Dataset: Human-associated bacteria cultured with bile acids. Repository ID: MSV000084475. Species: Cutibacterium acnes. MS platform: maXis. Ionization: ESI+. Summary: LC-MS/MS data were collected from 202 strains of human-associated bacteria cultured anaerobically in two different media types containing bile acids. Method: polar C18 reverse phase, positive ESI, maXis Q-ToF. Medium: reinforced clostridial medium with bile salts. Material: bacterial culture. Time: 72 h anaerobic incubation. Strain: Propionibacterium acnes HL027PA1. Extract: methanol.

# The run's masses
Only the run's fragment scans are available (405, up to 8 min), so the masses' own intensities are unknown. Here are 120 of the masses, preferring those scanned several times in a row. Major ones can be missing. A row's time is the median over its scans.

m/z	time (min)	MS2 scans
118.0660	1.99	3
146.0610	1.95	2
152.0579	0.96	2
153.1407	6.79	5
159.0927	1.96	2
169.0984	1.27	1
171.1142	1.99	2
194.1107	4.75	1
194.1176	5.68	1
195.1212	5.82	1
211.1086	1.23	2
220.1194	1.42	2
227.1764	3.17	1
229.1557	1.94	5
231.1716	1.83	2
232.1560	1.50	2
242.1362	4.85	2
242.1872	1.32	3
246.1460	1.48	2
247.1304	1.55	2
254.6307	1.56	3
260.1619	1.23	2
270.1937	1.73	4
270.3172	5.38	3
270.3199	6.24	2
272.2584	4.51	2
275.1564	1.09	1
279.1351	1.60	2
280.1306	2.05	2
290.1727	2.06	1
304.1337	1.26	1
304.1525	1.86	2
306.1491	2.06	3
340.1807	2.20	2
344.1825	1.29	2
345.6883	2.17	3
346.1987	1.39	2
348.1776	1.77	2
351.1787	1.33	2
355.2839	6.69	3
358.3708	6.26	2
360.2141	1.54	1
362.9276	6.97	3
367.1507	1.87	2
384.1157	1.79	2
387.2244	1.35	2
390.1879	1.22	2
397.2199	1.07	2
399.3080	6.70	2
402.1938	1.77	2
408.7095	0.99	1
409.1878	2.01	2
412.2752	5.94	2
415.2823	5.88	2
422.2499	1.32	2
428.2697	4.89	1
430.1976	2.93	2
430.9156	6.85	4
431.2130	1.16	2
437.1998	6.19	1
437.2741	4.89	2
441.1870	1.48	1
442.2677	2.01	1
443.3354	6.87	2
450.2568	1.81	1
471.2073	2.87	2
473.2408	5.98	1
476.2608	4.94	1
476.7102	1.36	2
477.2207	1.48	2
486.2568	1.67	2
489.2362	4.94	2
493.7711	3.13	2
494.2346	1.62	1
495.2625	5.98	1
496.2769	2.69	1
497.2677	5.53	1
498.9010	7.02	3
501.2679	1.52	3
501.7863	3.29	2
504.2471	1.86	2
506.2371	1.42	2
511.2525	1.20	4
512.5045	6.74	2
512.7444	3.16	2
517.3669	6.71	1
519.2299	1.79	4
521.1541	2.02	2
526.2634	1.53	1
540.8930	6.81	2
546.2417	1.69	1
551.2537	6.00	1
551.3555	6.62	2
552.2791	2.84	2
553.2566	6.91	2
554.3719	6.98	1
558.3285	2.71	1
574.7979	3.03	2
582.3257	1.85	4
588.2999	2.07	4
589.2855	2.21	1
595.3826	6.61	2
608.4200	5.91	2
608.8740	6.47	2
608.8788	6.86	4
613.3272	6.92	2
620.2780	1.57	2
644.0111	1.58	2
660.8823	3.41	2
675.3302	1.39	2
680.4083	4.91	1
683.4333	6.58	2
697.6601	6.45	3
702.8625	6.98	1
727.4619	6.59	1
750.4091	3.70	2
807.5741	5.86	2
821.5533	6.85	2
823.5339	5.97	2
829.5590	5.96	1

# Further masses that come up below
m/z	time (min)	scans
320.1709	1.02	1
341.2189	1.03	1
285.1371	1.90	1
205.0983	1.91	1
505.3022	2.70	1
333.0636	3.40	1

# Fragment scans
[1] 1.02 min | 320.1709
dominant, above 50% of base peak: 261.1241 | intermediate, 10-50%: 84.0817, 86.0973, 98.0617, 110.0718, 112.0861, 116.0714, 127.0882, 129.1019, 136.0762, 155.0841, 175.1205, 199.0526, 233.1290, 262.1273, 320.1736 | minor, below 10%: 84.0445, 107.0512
[M+H]+ of C15H21N5O3; a weak lead is N=C(N)NCCCC1NC(=O)C(Cc2ccc(O)cc2)NC1=O or something close to it. Estimated probability 0.61.
Assigned peaks: 84.0445 = C4H6NO+ | 84.0817 = C5H10N+ | 86.0973 = C5H12N+ | 110.0718 = C5H8N3+ | 112.0861 = C5H10N3+ | 116.0714 = C5H10NO2+ | 129.1019 = C6H13N2O+ | 136.0762 = C8H10NO+ | 233.1290 = C13H17N2O2+ loss of C2H5N3O | 261.1241 = C14H17N2O3+ loss of CH5N3 | 320.1736 = C15H22N5O3+ precursor

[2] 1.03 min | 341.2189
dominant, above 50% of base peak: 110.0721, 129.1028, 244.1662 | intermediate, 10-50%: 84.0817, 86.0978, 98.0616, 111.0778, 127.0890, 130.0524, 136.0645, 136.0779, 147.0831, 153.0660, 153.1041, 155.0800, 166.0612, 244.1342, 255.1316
[M+H]+ of C16H28N4O4; a weak lead is prolylprolyllysine, NCCCCC(NC(=O)C1CCCN1C(=O)C1CCCN1)C(=O)O or something close to it. A better scan would help confirm this. Estimated probability 0.67.
Assigned peaks: 84.0817 = C5H10N+ | 110.0721 = C5H8N3+ | 129.1028 = C6H13N2O+ | 130.0524 = C8H6N2+• | 153.0660 = C7H9N2O2+ | 166.0612 = C7H8N3O2+ | 244.1342 = C15H18NO2+ | 244.1662 = C11H22N3O3+ loss of C5H7NO
Ranked candidates for C16H28N4O4 [M+H]+: prolylprolyllysine, NCCCCC(NC(=O)C1CCCN1C(=O)C1CCCN1)C(=O)O, p=42% | something else, p=58%

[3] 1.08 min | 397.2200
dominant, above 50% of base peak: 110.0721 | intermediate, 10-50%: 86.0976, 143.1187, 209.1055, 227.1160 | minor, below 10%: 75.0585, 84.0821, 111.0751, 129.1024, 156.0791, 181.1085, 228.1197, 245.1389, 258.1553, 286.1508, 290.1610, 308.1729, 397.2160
Ion C17H29N6O5+, likely [M+H]+ of C17H28N6O5; structure open. Estimated probability 0.97.
Assigned peaks: 110.0721 = C5H8N3+ | 129.1024 = C6H13N2O+ | 143.1187 = C7H15N2O+ | 181.1085 = C8H13N4O+ | 209.1055 = C11H15NO3+• | 227.1160 = C11H17NO4+• | 290.1610 = C14H20N5O2+ | 397.2160 = C17H29N6O5+ precursor
Ranked candidates for C17H28N6O5 [M+H]+: CC(C)CC(NC(=O)CN)C(=O)NC(Cc1cnc[nH]1)C(=O)NC(C)C(=O)O (in silico), p=12% | CCC(C)C(NC(=O)CN)C(=O)NC(Cc1cnc[nH]1)C(=O)NC(C)C(=O)O (in silico), p=10% | something else, p=78%

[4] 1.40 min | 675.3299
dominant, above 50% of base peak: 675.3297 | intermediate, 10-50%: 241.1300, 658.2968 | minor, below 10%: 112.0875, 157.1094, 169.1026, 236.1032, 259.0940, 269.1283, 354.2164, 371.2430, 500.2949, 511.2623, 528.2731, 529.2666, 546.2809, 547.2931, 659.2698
Ion C27H47N8O12+, likely [M+H]+ of C27H46N8O12; structure open. A better scan would help confirm this. Estimated probability 0.80.
Assigned peaks: 112.0875 = C5H10N3+ | 236.1032 = C11H14N3O3+ | 241.1300 = C10H17N4O3+ | 269.1283 = C16H17N2O2+ | 354.2164 = C21H28N3O2+ | 528.2731 = C21H42N3O12+ | 547.2931 = C19H43N6O12+ | 675.3297 = C27H47N8O12+ precursor
Ranked candidates for C27H46N8O12 [M+H]+: CC(C)CC(NC(=O)C(CCC(=O)O)NC(=O)C(N)CCCN=C(N)N)C(=O)NC(CCC(=O)O)C(=O)NC(CCC(=O)O)C(=O)O, p=12% | CCC(C)C(NC(=O)C(CCC(=O)O)NC(=O)C(N)CCCNC(=N)N)C(=O)NC(CCC(=O)O)C(=O)NC(CCC(=O)O)C(=O)O (in silico), p=3% | something else, p=85%

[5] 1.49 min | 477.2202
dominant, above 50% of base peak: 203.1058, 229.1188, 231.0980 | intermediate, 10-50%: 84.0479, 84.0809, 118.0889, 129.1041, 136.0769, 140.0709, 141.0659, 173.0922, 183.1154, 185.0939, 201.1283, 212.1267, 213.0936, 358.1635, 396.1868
Ion C19H33N4O10+, likely [M+H]+ of C19H32N4O10; structure open. A better scan would help confirm this. Estimated probability 0.88.
Assigned peaks: 84.0809 = C5H10N+ | 140.0709 = C7H10NO2+ | 141.0659 = C6H9N2O2+ | 173.0922 = C7H13N2O3+ | 185.0939 = C11H11N3+• | 201.1283 = C14H17O+ | 203.1058 = C13H15O2+ | 212.1267 = C9H16N4O2+• | 229.1188 = C10H17N2O4+ | 231.0980 = C9H15N2O5+ | 396.1868 = C16H30NO10+ loss of C3H3N3

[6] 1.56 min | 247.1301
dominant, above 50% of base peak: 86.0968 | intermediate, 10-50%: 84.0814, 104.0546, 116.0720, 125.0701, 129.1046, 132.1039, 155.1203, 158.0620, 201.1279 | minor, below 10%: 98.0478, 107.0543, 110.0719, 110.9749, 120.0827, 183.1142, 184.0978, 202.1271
Ion C10H19N2O5+, likely [M+H]+ of C10H18N2O5; structure open. A better scan would help confirm this. Estimated probability 0.76.
Assigned peaks: 84.0814 = C5H10N+ | 86.0968 = C5H12N+ | 125.0701 = C6H9N2O+ | 184.0978 = C9H14NO3+ loss of CH5NO2
Ranked candidates for C10H18N2O5 [M+H]+: aspartylleucine, CC(C)CC(NC(=O)C(N)CC(=O)O)C(=O)O, p=6% | Asp-Ile, CCC(C)C(NC(=O)C(N)CC(=O)O)C(=O)O, p=3% | Leu-Asp, CC(C)CC(N)C(=O)NC(CC(=O)O)C(=O)O, p=3% | something else, p=88%

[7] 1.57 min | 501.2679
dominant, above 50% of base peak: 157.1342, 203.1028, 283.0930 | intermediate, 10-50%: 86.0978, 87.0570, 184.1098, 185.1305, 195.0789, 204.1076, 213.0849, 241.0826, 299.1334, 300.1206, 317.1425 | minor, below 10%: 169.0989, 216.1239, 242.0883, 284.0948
Ion C21H37N6O8+, likely [M+H]+ of C21H36N6O8; structure open. Estimated probability 0.96. Likely class: Polypeptides.
Assigned peaks: 157.1342 = C8H17N2O+ | 195.0789 = C12H9N3+• | 283.0930 = C12H15N2O6+ | 299.1334 = C12H19N4O5+ | 317.1425 = C7H21N6O8+
Ranked candidates for C21H36N6O8 [M+H]+: CC(C)CC(NC(=O)C(C)N)C(=O)NC(CC(N)=O)C(=O)N1CCCC1C(=O)NC(CO)C(=O)O (in silico), p=10% | something else, p=90%

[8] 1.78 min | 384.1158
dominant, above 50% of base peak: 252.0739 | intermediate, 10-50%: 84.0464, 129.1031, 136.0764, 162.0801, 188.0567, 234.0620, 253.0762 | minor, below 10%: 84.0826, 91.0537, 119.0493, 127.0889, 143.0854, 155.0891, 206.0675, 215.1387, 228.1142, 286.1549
Likely S-N6-succinyladenosine, O=C(O)CC(Nc1ncnc2c1ncn2C1OC(CO)C(O)C1O)C(=O)O (C14H17N5O8, [M+H]+). Estimated probability 0.77. Likely class: Purine nucleosides.
Assigned peaks: 91.0537 = C7H7+ | 119.0493 = C8H7O+ | 129.1031 = C6H13N2O+ | 136.0764 = C8H10NO+ | 143.0854 = C11H11+ | 188.0567 = C8H6N5O+ | 206.0675 = C8H8N5O2+ | 228.1142 = C13H14N3O+
Ranked candidates for C14H17N5O8 [M+H]+: S-N6-succinyladenosine, O=C(O)CC(Nc1ncnc2c1ncn2C1OC(CO)C(O)C1O)C(=O)O, p=77% | something else, p=23%

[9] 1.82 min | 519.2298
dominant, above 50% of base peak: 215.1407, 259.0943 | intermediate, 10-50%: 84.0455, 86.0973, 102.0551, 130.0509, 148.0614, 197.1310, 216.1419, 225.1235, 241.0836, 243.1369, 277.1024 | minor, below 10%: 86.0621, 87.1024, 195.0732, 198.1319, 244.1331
Ion C21H35N4O11+, likely [M+H]+ of C21H34N4O11; structure open. Estimated probability 0.97.
Assigned peaks: 86.0973 = C5H12N+ | 102.0551 = C4H8NO2+ | 195.0732 = C4H11N4O5+ | 215.1407 = C13H17N3+• | 225.1235 = C11H17N2O3+ | 241.0836 = C13H11N3O2+• | 243.1369 = C16H19O2+ | 244.1331 = C15H18NO2+ | 259.0943 = C13H13N3O3+• | 277.1024 = C10H17N2O7+
Ranked candidates for C21H34N4O11 [M+H]+: CC(C)CC(NC(=O)C(N)CCC(=O)O)C(=O)NC(CCC(=O)O)C(=O)NC(CCC(=O)O)C(=O)O (in silico), p=15% | something else, p=85%

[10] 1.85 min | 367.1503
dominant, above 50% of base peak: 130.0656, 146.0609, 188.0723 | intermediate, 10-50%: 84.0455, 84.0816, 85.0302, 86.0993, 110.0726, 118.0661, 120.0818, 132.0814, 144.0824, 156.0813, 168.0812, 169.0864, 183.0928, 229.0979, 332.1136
[M+H]+ of C17H22N2O7; best candidate, uncertain: 1-beta-D-Glucopyranosyl-L-tryptophan, NC(Cc1cn(C2OC(CO)C(O)C(O)C2O)c2ccccc12)C(=O)O. Estimated probability 0.68.
Assigned peaks: 84.0816 = C5H10N+ | 118.0661 = C8H8N+ | 130.0656 = C9H8N+ | 132.0814 = C9H10N+ | 146.0609 = C9H8NO+ | 156.0813 = C11H10N+ | 168.0812 = C12H10N+ | 169.0864 = C9H13O3+ | 183.0928 = C12H11N2+ | 229.0979 = C13H13N2O2+ | 332.1136 = C17H18NO6+ loss of H2O + NH3
Ranked candidates for C17H22N2O7 [M+H]+: 1-beta-D-Glucopyranosyl-L-tryptophan, NC(Cc1cn(C2OC(CO)C(O)C(O)C2O)c2ccccc12)C(=O)O, p=68% | Tryptophan 2-C-mannoside, NC(Cc1c(C2OC(CO)C(O)C(O)C2O)[nH]c2ccccc12)C(=O)O, p=9% | something else, p=23%

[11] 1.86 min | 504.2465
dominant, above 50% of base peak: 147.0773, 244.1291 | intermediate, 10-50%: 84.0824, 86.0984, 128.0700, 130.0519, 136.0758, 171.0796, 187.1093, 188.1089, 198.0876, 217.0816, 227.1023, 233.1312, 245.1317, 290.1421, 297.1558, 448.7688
Ion C24H34N5O7+, likely [M+H]+ of C24H33N5O7; structure open. Estimated probability 0.88. Likely class: Polypeptides. A better scan would help confirm this.
Assigned peaks: 128.0700 = C6H10NO2+ | 130.0519 = C8H6N2+• | 136.0758 = C8H10NO+ | 147.0773 = C5H11N2O3+ | 171.0796 = C12H11O+ | 187.1093 = C11H13N3+• | 198.0876 = C8H12N3O3+ | 217.0816 = C8H13N2O5+ | 227.1023 = C10H15N2O4+ | 233.1312 = C18H17+ | 244.1291 = C10H18N3O4+ | 290.1421 = C19H18N2O+• | 297.1558 = C13H21N4O4+
Ranked candidates for C24H33N5O7 [M+H]+: NC(=O)CCC(NC(=O)C1CCCN1C(=O)C(Cc1ccc(O)cc1)NC(=O)C1CCCN1)C(=O)O (in silico), p=17% | something else, p=83%

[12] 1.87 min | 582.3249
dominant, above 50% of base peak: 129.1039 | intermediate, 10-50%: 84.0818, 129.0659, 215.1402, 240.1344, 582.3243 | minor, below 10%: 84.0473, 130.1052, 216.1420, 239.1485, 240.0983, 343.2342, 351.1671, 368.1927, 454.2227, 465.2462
Ion C26H44N7O8+, likely [M+H]+ of C26H43N7O8; structure open.

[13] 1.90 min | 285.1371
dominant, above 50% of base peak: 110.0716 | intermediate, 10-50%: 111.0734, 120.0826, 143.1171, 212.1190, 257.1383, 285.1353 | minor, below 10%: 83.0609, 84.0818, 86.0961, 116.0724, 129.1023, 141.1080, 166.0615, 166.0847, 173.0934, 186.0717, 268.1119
[M+H]+ of C15H16N4O2; a weak lead is CYCLO(-HIS-PHE), O=C1NC(Cc2cnc[nH]2)C(=O)NC1Cc1ccccc1 or something close to it. Estimated probability 0.58.
Assigned peaks: 83.0609 = C4H7N2+ | 86.0961 = C5H12N+ | 110.0716 = C5H8N3+ | 166.0615 = C7H8N3O2+ | 212.1190 = C13H14N3+ loss of C2H3NO2 | 257.1383 = C14H17N4O+ loss of CO | 285.1353 = C15H17N4O2+ precursor

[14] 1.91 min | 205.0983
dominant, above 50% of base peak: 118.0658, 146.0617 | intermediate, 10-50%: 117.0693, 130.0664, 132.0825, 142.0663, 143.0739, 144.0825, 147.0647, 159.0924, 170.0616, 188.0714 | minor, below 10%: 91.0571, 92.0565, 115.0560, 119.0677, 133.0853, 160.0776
Tryptophan, C11H12N2O2, [M+H]+, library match (level 2). SMILES NC(Cc1c[nH]c2ccccc12)C(=O)O.
Assigned peaks: 117.0693 = C9H9+ loss of C2H4N2O2 | 118.0658 = C8H8N+ loss of C3H5NO2 | 143.0739 = C10H9N+• | 159.0924 = C10H11N2+ tryptophan immonium | 188.0714 = C11H10NO2+ loss of NH3

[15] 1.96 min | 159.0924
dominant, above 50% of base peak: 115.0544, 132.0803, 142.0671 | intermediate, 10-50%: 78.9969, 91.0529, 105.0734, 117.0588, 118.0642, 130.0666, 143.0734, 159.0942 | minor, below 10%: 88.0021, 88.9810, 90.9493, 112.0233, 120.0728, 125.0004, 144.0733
Ion C10H11N2+, likely [M+H]+ of C10H10N2; structure open. Estimated probability 0.86. Likely class: Indoles and derivatives. A better scan would help confirm this.
Assigned peaks: 115.0544 = C9H7+ loss of CH4N2 | 132.0803 = C9H10N+ loss of HCN
Ranked candidates for C10H10N2 [M+H]+: 1,2,3,4-tetrahydropyrrolo[2,3-b]indole, c1ccc2c3c([nH]c2c1)NCC3, p=35% | 3-(aziridin-2-yl)-1H-indole, c1ccc2c(C3CN3)c[nH]c2c1, p=13% | 2-(1H-indol-3-yl)ethanimine, N=CCc1c[nH]c2ccccc12, p=7% | something else, p=45%

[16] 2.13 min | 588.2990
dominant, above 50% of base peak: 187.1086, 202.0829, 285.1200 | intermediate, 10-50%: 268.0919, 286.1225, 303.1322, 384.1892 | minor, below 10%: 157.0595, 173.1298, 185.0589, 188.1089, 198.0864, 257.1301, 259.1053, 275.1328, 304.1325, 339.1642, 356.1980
Ion C24H42N7O10+, likely [M+H]+ of C24H41N7O10; structure open. Estimated probability 0.95.
Assigned peaks: 185.0589 = C12H9O2+ | 187.1086 = C8H15N2O3+ | 198.0864 = C8H12N3O3+ | 268.0919 = C11H14N3O5+ | 285.1200 = C11H17N4O5+ | 304.1325 = C20H18NO2+

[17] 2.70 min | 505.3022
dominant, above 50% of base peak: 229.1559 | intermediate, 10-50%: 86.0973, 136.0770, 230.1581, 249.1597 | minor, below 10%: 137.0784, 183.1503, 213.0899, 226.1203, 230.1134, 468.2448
[M+H]+ of C26H40N4O6; a weak lead is CCC(C)C(NC(=O)C1CCCN1C(=O)C(NC(=O)C(N)Cc1ccc(O)cc1)C(C)CC)C(=O)O or something close to it. Estimated probability 0.53.
Assigned peaks: 86.0973 = C5H12N+ | 229.1559 = C11H21N2O3+ | 230.1134 = C9H16N3O4+ | 249.1597 = C14H21N2O2+
Ranked candidates for C26H40N4O6 [M+H]+: CCC(C)C(NC(=O)C1CCCN1C(=O)C(NC(=O)C(N)Cc1ccc(O)cc1)C(C)CC)C(=O)O, p=38% | CCC(C)C(NC(=O)C1CCCN1C(=O)C(CC(C)C)NC(=O)C(N)Cc1ccc(O)cc1)C(=O)O (in silico), p=3% | CCC(C)C(NC(=O)C(N)Cc1ccc(O)cc1)C(=O)N1CCCC1C(=O)NC(CC(C)C)C(=O)O (in silico), p=3% | something else, p=56%

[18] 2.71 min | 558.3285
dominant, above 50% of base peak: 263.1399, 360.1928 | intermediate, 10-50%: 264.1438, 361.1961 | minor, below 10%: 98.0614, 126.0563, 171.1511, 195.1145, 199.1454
Likely CC(C)C(N)C(=O)NC(C(=O)N1CCCC1C(=O)N1CCCC1C(=O)NC(Cc1ccccc1)C(=O)O)C(C)C or a close isomer (C29H43N5O6, [M+H]+). Estimated probability 0.78. Likely class: Polypeptides.
Assigned peaks: 263.1399 = C14H19N2O3+ | 360.1928 = C19H26N3O4+

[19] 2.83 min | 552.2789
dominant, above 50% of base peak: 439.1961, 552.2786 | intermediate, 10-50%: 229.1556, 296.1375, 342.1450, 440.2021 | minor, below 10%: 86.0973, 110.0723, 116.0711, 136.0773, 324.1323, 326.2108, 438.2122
Ion C27H39N5NaO6+, likely [M+Na]+ of C27H39N5O6; structure open. Estimated probability 0.97.
Assigned peaks: 86.0973 = C5H12N+ | 116.0711 = C5H10NO2+ | 296.1375 = C15H19N3NaO2+ | 552.2786 = C27H39N5NaO6+ precursor
Ranked candidates for C27H39N5O6 [M+Na]+: CCC(C)C(NC(=O)C1CCCN1C(=O)C(Cc1ccccc1)NC(=O)C1CCCN1C(=O)CN)C(=O)O, p=48% | CC(C)CC(NC(=O)C1CCCN1C(=O)C(Cc1ccccc1)NC(=O)C1CCCN1C(=O)CN)C(=O)O, p=11% | something else, p=41%

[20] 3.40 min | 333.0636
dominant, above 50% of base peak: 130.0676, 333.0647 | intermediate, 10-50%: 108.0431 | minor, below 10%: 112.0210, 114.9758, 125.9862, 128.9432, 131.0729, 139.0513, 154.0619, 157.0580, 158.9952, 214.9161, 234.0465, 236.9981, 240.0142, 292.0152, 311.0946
Likely Sulfadimethoxine, COc1cc(NS(=O)(=O)c2ccc(N)cc2)nc(OC)n1 or a close isomer (C12H14N4O4S, [M+Na]+). This ion alone may not settle the call. Estimated probability 0.82.
Assigned peaks: 108.0431 = C4H4N4+• | 112.0210 = C5H6NS+ | 125.9862 = CH4NO4S+ | 130.0676 = C6H12NS+ | 157.0580 = C4H10N2NaO3+ | 234.0465 = C11H10N2O2S+• | 333.0647 = C12H14N4NaO4S+ precursor

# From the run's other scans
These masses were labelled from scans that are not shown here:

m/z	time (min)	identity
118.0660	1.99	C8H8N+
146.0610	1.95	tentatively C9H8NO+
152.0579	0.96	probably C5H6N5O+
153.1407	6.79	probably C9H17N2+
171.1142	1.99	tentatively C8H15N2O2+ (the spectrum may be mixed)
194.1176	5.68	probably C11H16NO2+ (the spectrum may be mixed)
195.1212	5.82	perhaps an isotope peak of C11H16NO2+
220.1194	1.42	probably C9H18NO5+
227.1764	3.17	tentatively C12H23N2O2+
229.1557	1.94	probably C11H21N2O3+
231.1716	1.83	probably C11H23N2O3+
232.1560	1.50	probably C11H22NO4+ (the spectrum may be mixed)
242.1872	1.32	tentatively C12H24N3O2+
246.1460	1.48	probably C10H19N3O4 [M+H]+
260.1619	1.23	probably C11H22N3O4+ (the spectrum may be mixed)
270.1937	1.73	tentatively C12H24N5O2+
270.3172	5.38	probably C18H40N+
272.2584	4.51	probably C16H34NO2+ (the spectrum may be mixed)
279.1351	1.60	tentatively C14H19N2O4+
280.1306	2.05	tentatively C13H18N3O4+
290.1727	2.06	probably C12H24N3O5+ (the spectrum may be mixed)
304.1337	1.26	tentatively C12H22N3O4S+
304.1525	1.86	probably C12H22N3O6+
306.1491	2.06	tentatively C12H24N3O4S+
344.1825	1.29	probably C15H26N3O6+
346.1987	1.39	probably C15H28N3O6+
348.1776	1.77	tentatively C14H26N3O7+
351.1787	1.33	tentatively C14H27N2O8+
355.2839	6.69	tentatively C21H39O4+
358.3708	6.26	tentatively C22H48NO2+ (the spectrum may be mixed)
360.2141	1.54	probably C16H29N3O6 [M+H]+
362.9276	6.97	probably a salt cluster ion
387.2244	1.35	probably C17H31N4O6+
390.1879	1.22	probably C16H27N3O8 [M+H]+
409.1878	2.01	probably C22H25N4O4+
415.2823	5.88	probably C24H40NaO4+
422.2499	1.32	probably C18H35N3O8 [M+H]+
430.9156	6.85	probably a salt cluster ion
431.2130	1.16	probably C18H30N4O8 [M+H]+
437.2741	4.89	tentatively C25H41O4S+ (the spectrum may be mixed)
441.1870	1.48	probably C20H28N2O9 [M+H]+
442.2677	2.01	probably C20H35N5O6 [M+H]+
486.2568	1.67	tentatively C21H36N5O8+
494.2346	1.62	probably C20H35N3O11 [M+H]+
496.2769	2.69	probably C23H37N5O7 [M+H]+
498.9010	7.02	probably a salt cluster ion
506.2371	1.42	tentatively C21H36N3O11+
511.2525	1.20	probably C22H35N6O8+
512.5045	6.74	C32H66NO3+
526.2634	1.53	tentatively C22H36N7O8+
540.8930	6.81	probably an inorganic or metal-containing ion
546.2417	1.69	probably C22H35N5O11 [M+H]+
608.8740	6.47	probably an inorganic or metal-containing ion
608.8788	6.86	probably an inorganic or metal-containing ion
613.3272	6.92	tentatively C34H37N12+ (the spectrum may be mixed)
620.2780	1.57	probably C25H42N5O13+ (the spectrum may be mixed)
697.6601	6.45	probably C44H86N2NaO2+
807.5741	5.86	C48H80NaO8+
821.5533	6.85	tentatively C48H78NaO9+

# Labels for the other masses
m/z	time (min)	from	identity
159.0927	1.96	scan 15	probably C10H10N2 [M+H]+
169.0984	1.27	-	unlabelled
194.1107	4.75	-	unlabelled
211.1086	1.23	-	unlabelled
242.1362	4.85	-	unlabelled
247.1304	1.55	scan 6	probably C10H18N2O5 [M+H]+
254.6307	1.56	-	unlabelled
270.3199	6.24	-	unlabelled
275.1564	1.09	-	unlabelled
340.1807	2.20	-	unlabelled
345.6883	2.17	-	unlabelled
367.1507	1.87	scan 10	tentatively 1-beta-D-Glucopyranosyl-L-tryptophan, C17H22N2O7 [M+H]+
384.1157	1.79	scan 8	likely S-N6-succinyladenosine, C14H17N5O8 [M+H]+
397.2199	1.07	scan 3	probably C17H28N6O5 [M+H]+
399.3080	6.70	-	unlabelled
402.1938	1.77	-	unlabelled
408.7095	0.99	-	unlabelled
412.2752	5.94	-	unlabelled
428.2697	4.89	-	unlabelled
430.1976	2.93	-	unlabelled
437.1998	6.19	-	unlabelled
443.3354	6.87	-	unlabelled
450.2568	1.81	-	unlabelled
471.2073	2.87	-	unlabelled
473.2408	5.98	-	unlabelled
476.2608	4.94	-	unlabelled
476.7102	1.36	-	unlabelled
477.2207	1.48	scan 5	probably C19H32N4O10 [M+H]+
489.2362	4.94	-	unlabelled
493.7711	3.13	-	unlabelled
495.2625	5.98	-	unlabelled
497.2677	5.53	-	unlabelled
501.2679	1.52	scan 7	probably C21H36N6O8 [M+H]+
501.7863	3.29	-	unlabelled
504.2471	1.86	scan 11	probably C24H33N5O7 [M+H]+
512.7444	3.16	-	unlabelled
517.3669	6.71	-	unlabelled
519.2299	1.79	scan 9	probably C21H34N4O11 [M+H]+
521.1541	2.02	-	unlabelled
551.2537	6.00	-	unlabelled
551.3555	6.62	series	probably a PEG-type polymer or detergent, in a series 44.026 Da apart in neutral mass
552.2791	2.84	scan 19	probably C27H39N5O6 [M+Na]+
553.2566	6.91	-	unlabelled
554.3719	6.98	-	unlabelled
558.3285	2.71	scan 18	likely CC(C)C(N)C(=O)NC(C(=O)N1CCCC1C(=O)N1CCCC1C(=O)NC(Cc1ccccc1)C(=O)O)C(C)C or an isomer, C29H43N5O6 [M+H]+
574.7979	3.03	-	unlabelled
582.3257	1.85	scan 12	probably C26H43N7O8 [M+H]+
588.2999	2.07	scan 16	probably C24H41N7O10 [M+H]+
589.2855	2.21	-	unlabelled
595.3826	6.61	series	probably a PEG-type polymer or detergent, in a series 44.026 Da apart in neutral mass
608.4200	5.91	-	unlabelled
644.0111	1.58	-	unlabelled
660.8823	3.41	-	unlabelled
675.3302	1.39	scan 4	probably C27H46N8O12 [M+H]+
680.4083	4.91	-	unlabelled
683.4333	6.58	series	probably a PEG-type polymer or detergent, in a series 44.026 Da apart in neutral mass
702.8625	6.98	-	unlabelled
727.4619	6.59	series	probably a PEG-type polymer or detergent, in a series 44.026 Da apart in neutral mass
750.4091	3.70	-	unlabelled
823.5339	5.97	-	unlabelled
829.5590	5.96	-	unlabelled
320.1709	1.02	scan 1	tentatively N=C(N)NCCCC1NC(=O)C(Cc2ccc(O)cc2)NC1=O or an isomer, C15H21N5O3 [M+H]+
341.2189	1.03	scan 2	tentatively prolylprolyllysine or an isomer, C16H28N4O4 [M+H]+
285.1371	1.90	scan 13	tentatively CYCLO(-HIS-PHE) or an isomer, C15H16N4O2 [M+H]+
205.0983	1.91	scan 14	putatively Tryptophan, C11H12N2O2 [M+H]+
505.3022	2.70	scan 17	tentatively CCC(C)C(NC(=O)C1CCCN1C(=O)C(NC(=O)C(N)Cc1ccc(O)cc1)C(C)CC)C(=O)O or an isomer, C26H40N4O6 [M+H]+
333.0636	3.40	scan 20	likely Sulfadimethoxine or an isomer, C12H14N4O4S [M+Na]+, often an added standard

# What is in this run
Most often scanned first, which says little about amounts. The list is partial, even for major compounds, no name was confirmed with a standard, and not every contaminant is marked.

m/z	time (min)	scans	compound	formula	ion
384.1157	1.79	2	likely S-N6-succinyladenosine	C14H17N5O8	[M+H]+
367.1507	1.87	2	tentatively 1-beta-D-Glucopyranosyl-L-tryptophan	C17H22N2O7	[M+H]+
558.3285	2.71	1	likely CC(C)C(N)C(=O)NC(C(=O)N1CCCC1C(=O)N1CCCC1C(=O)NC(Cc1ccccc1)C(=O)O)C(C)C or an isomer	C29H43N5O6	[M+H]+
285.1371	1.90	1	tentatively CYCLO(-HIS-PHE) or an isomer	C15H16N4O2	[M+H]+
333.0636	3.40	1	likely Sulfadimethoxine or an isomer, often an added standard	C12H14N4O4S	[M+Na]+
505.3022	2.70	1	tentatively CCC(C)C(NC(=O)C1CCCN1C(=O)C(NC(=O)C(N)Cc1ccc(O)cc1)C(C)CC)C(=O)O or an isomer	C26H40N4O6	[M+H]+
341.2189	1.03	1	tentatively prolylprolyllysine or an isomer	C16H28N4O4	[M+H]+
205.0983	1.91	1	putatively Tryptophan	C11H12N2O2	[M+H]+
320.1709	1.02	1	tentatively N=C(N)NCCCC1NC(=O)C(Cc2ccc(O)cc2)NC1=O or an isomer	C15H21N5O3	[M+H]+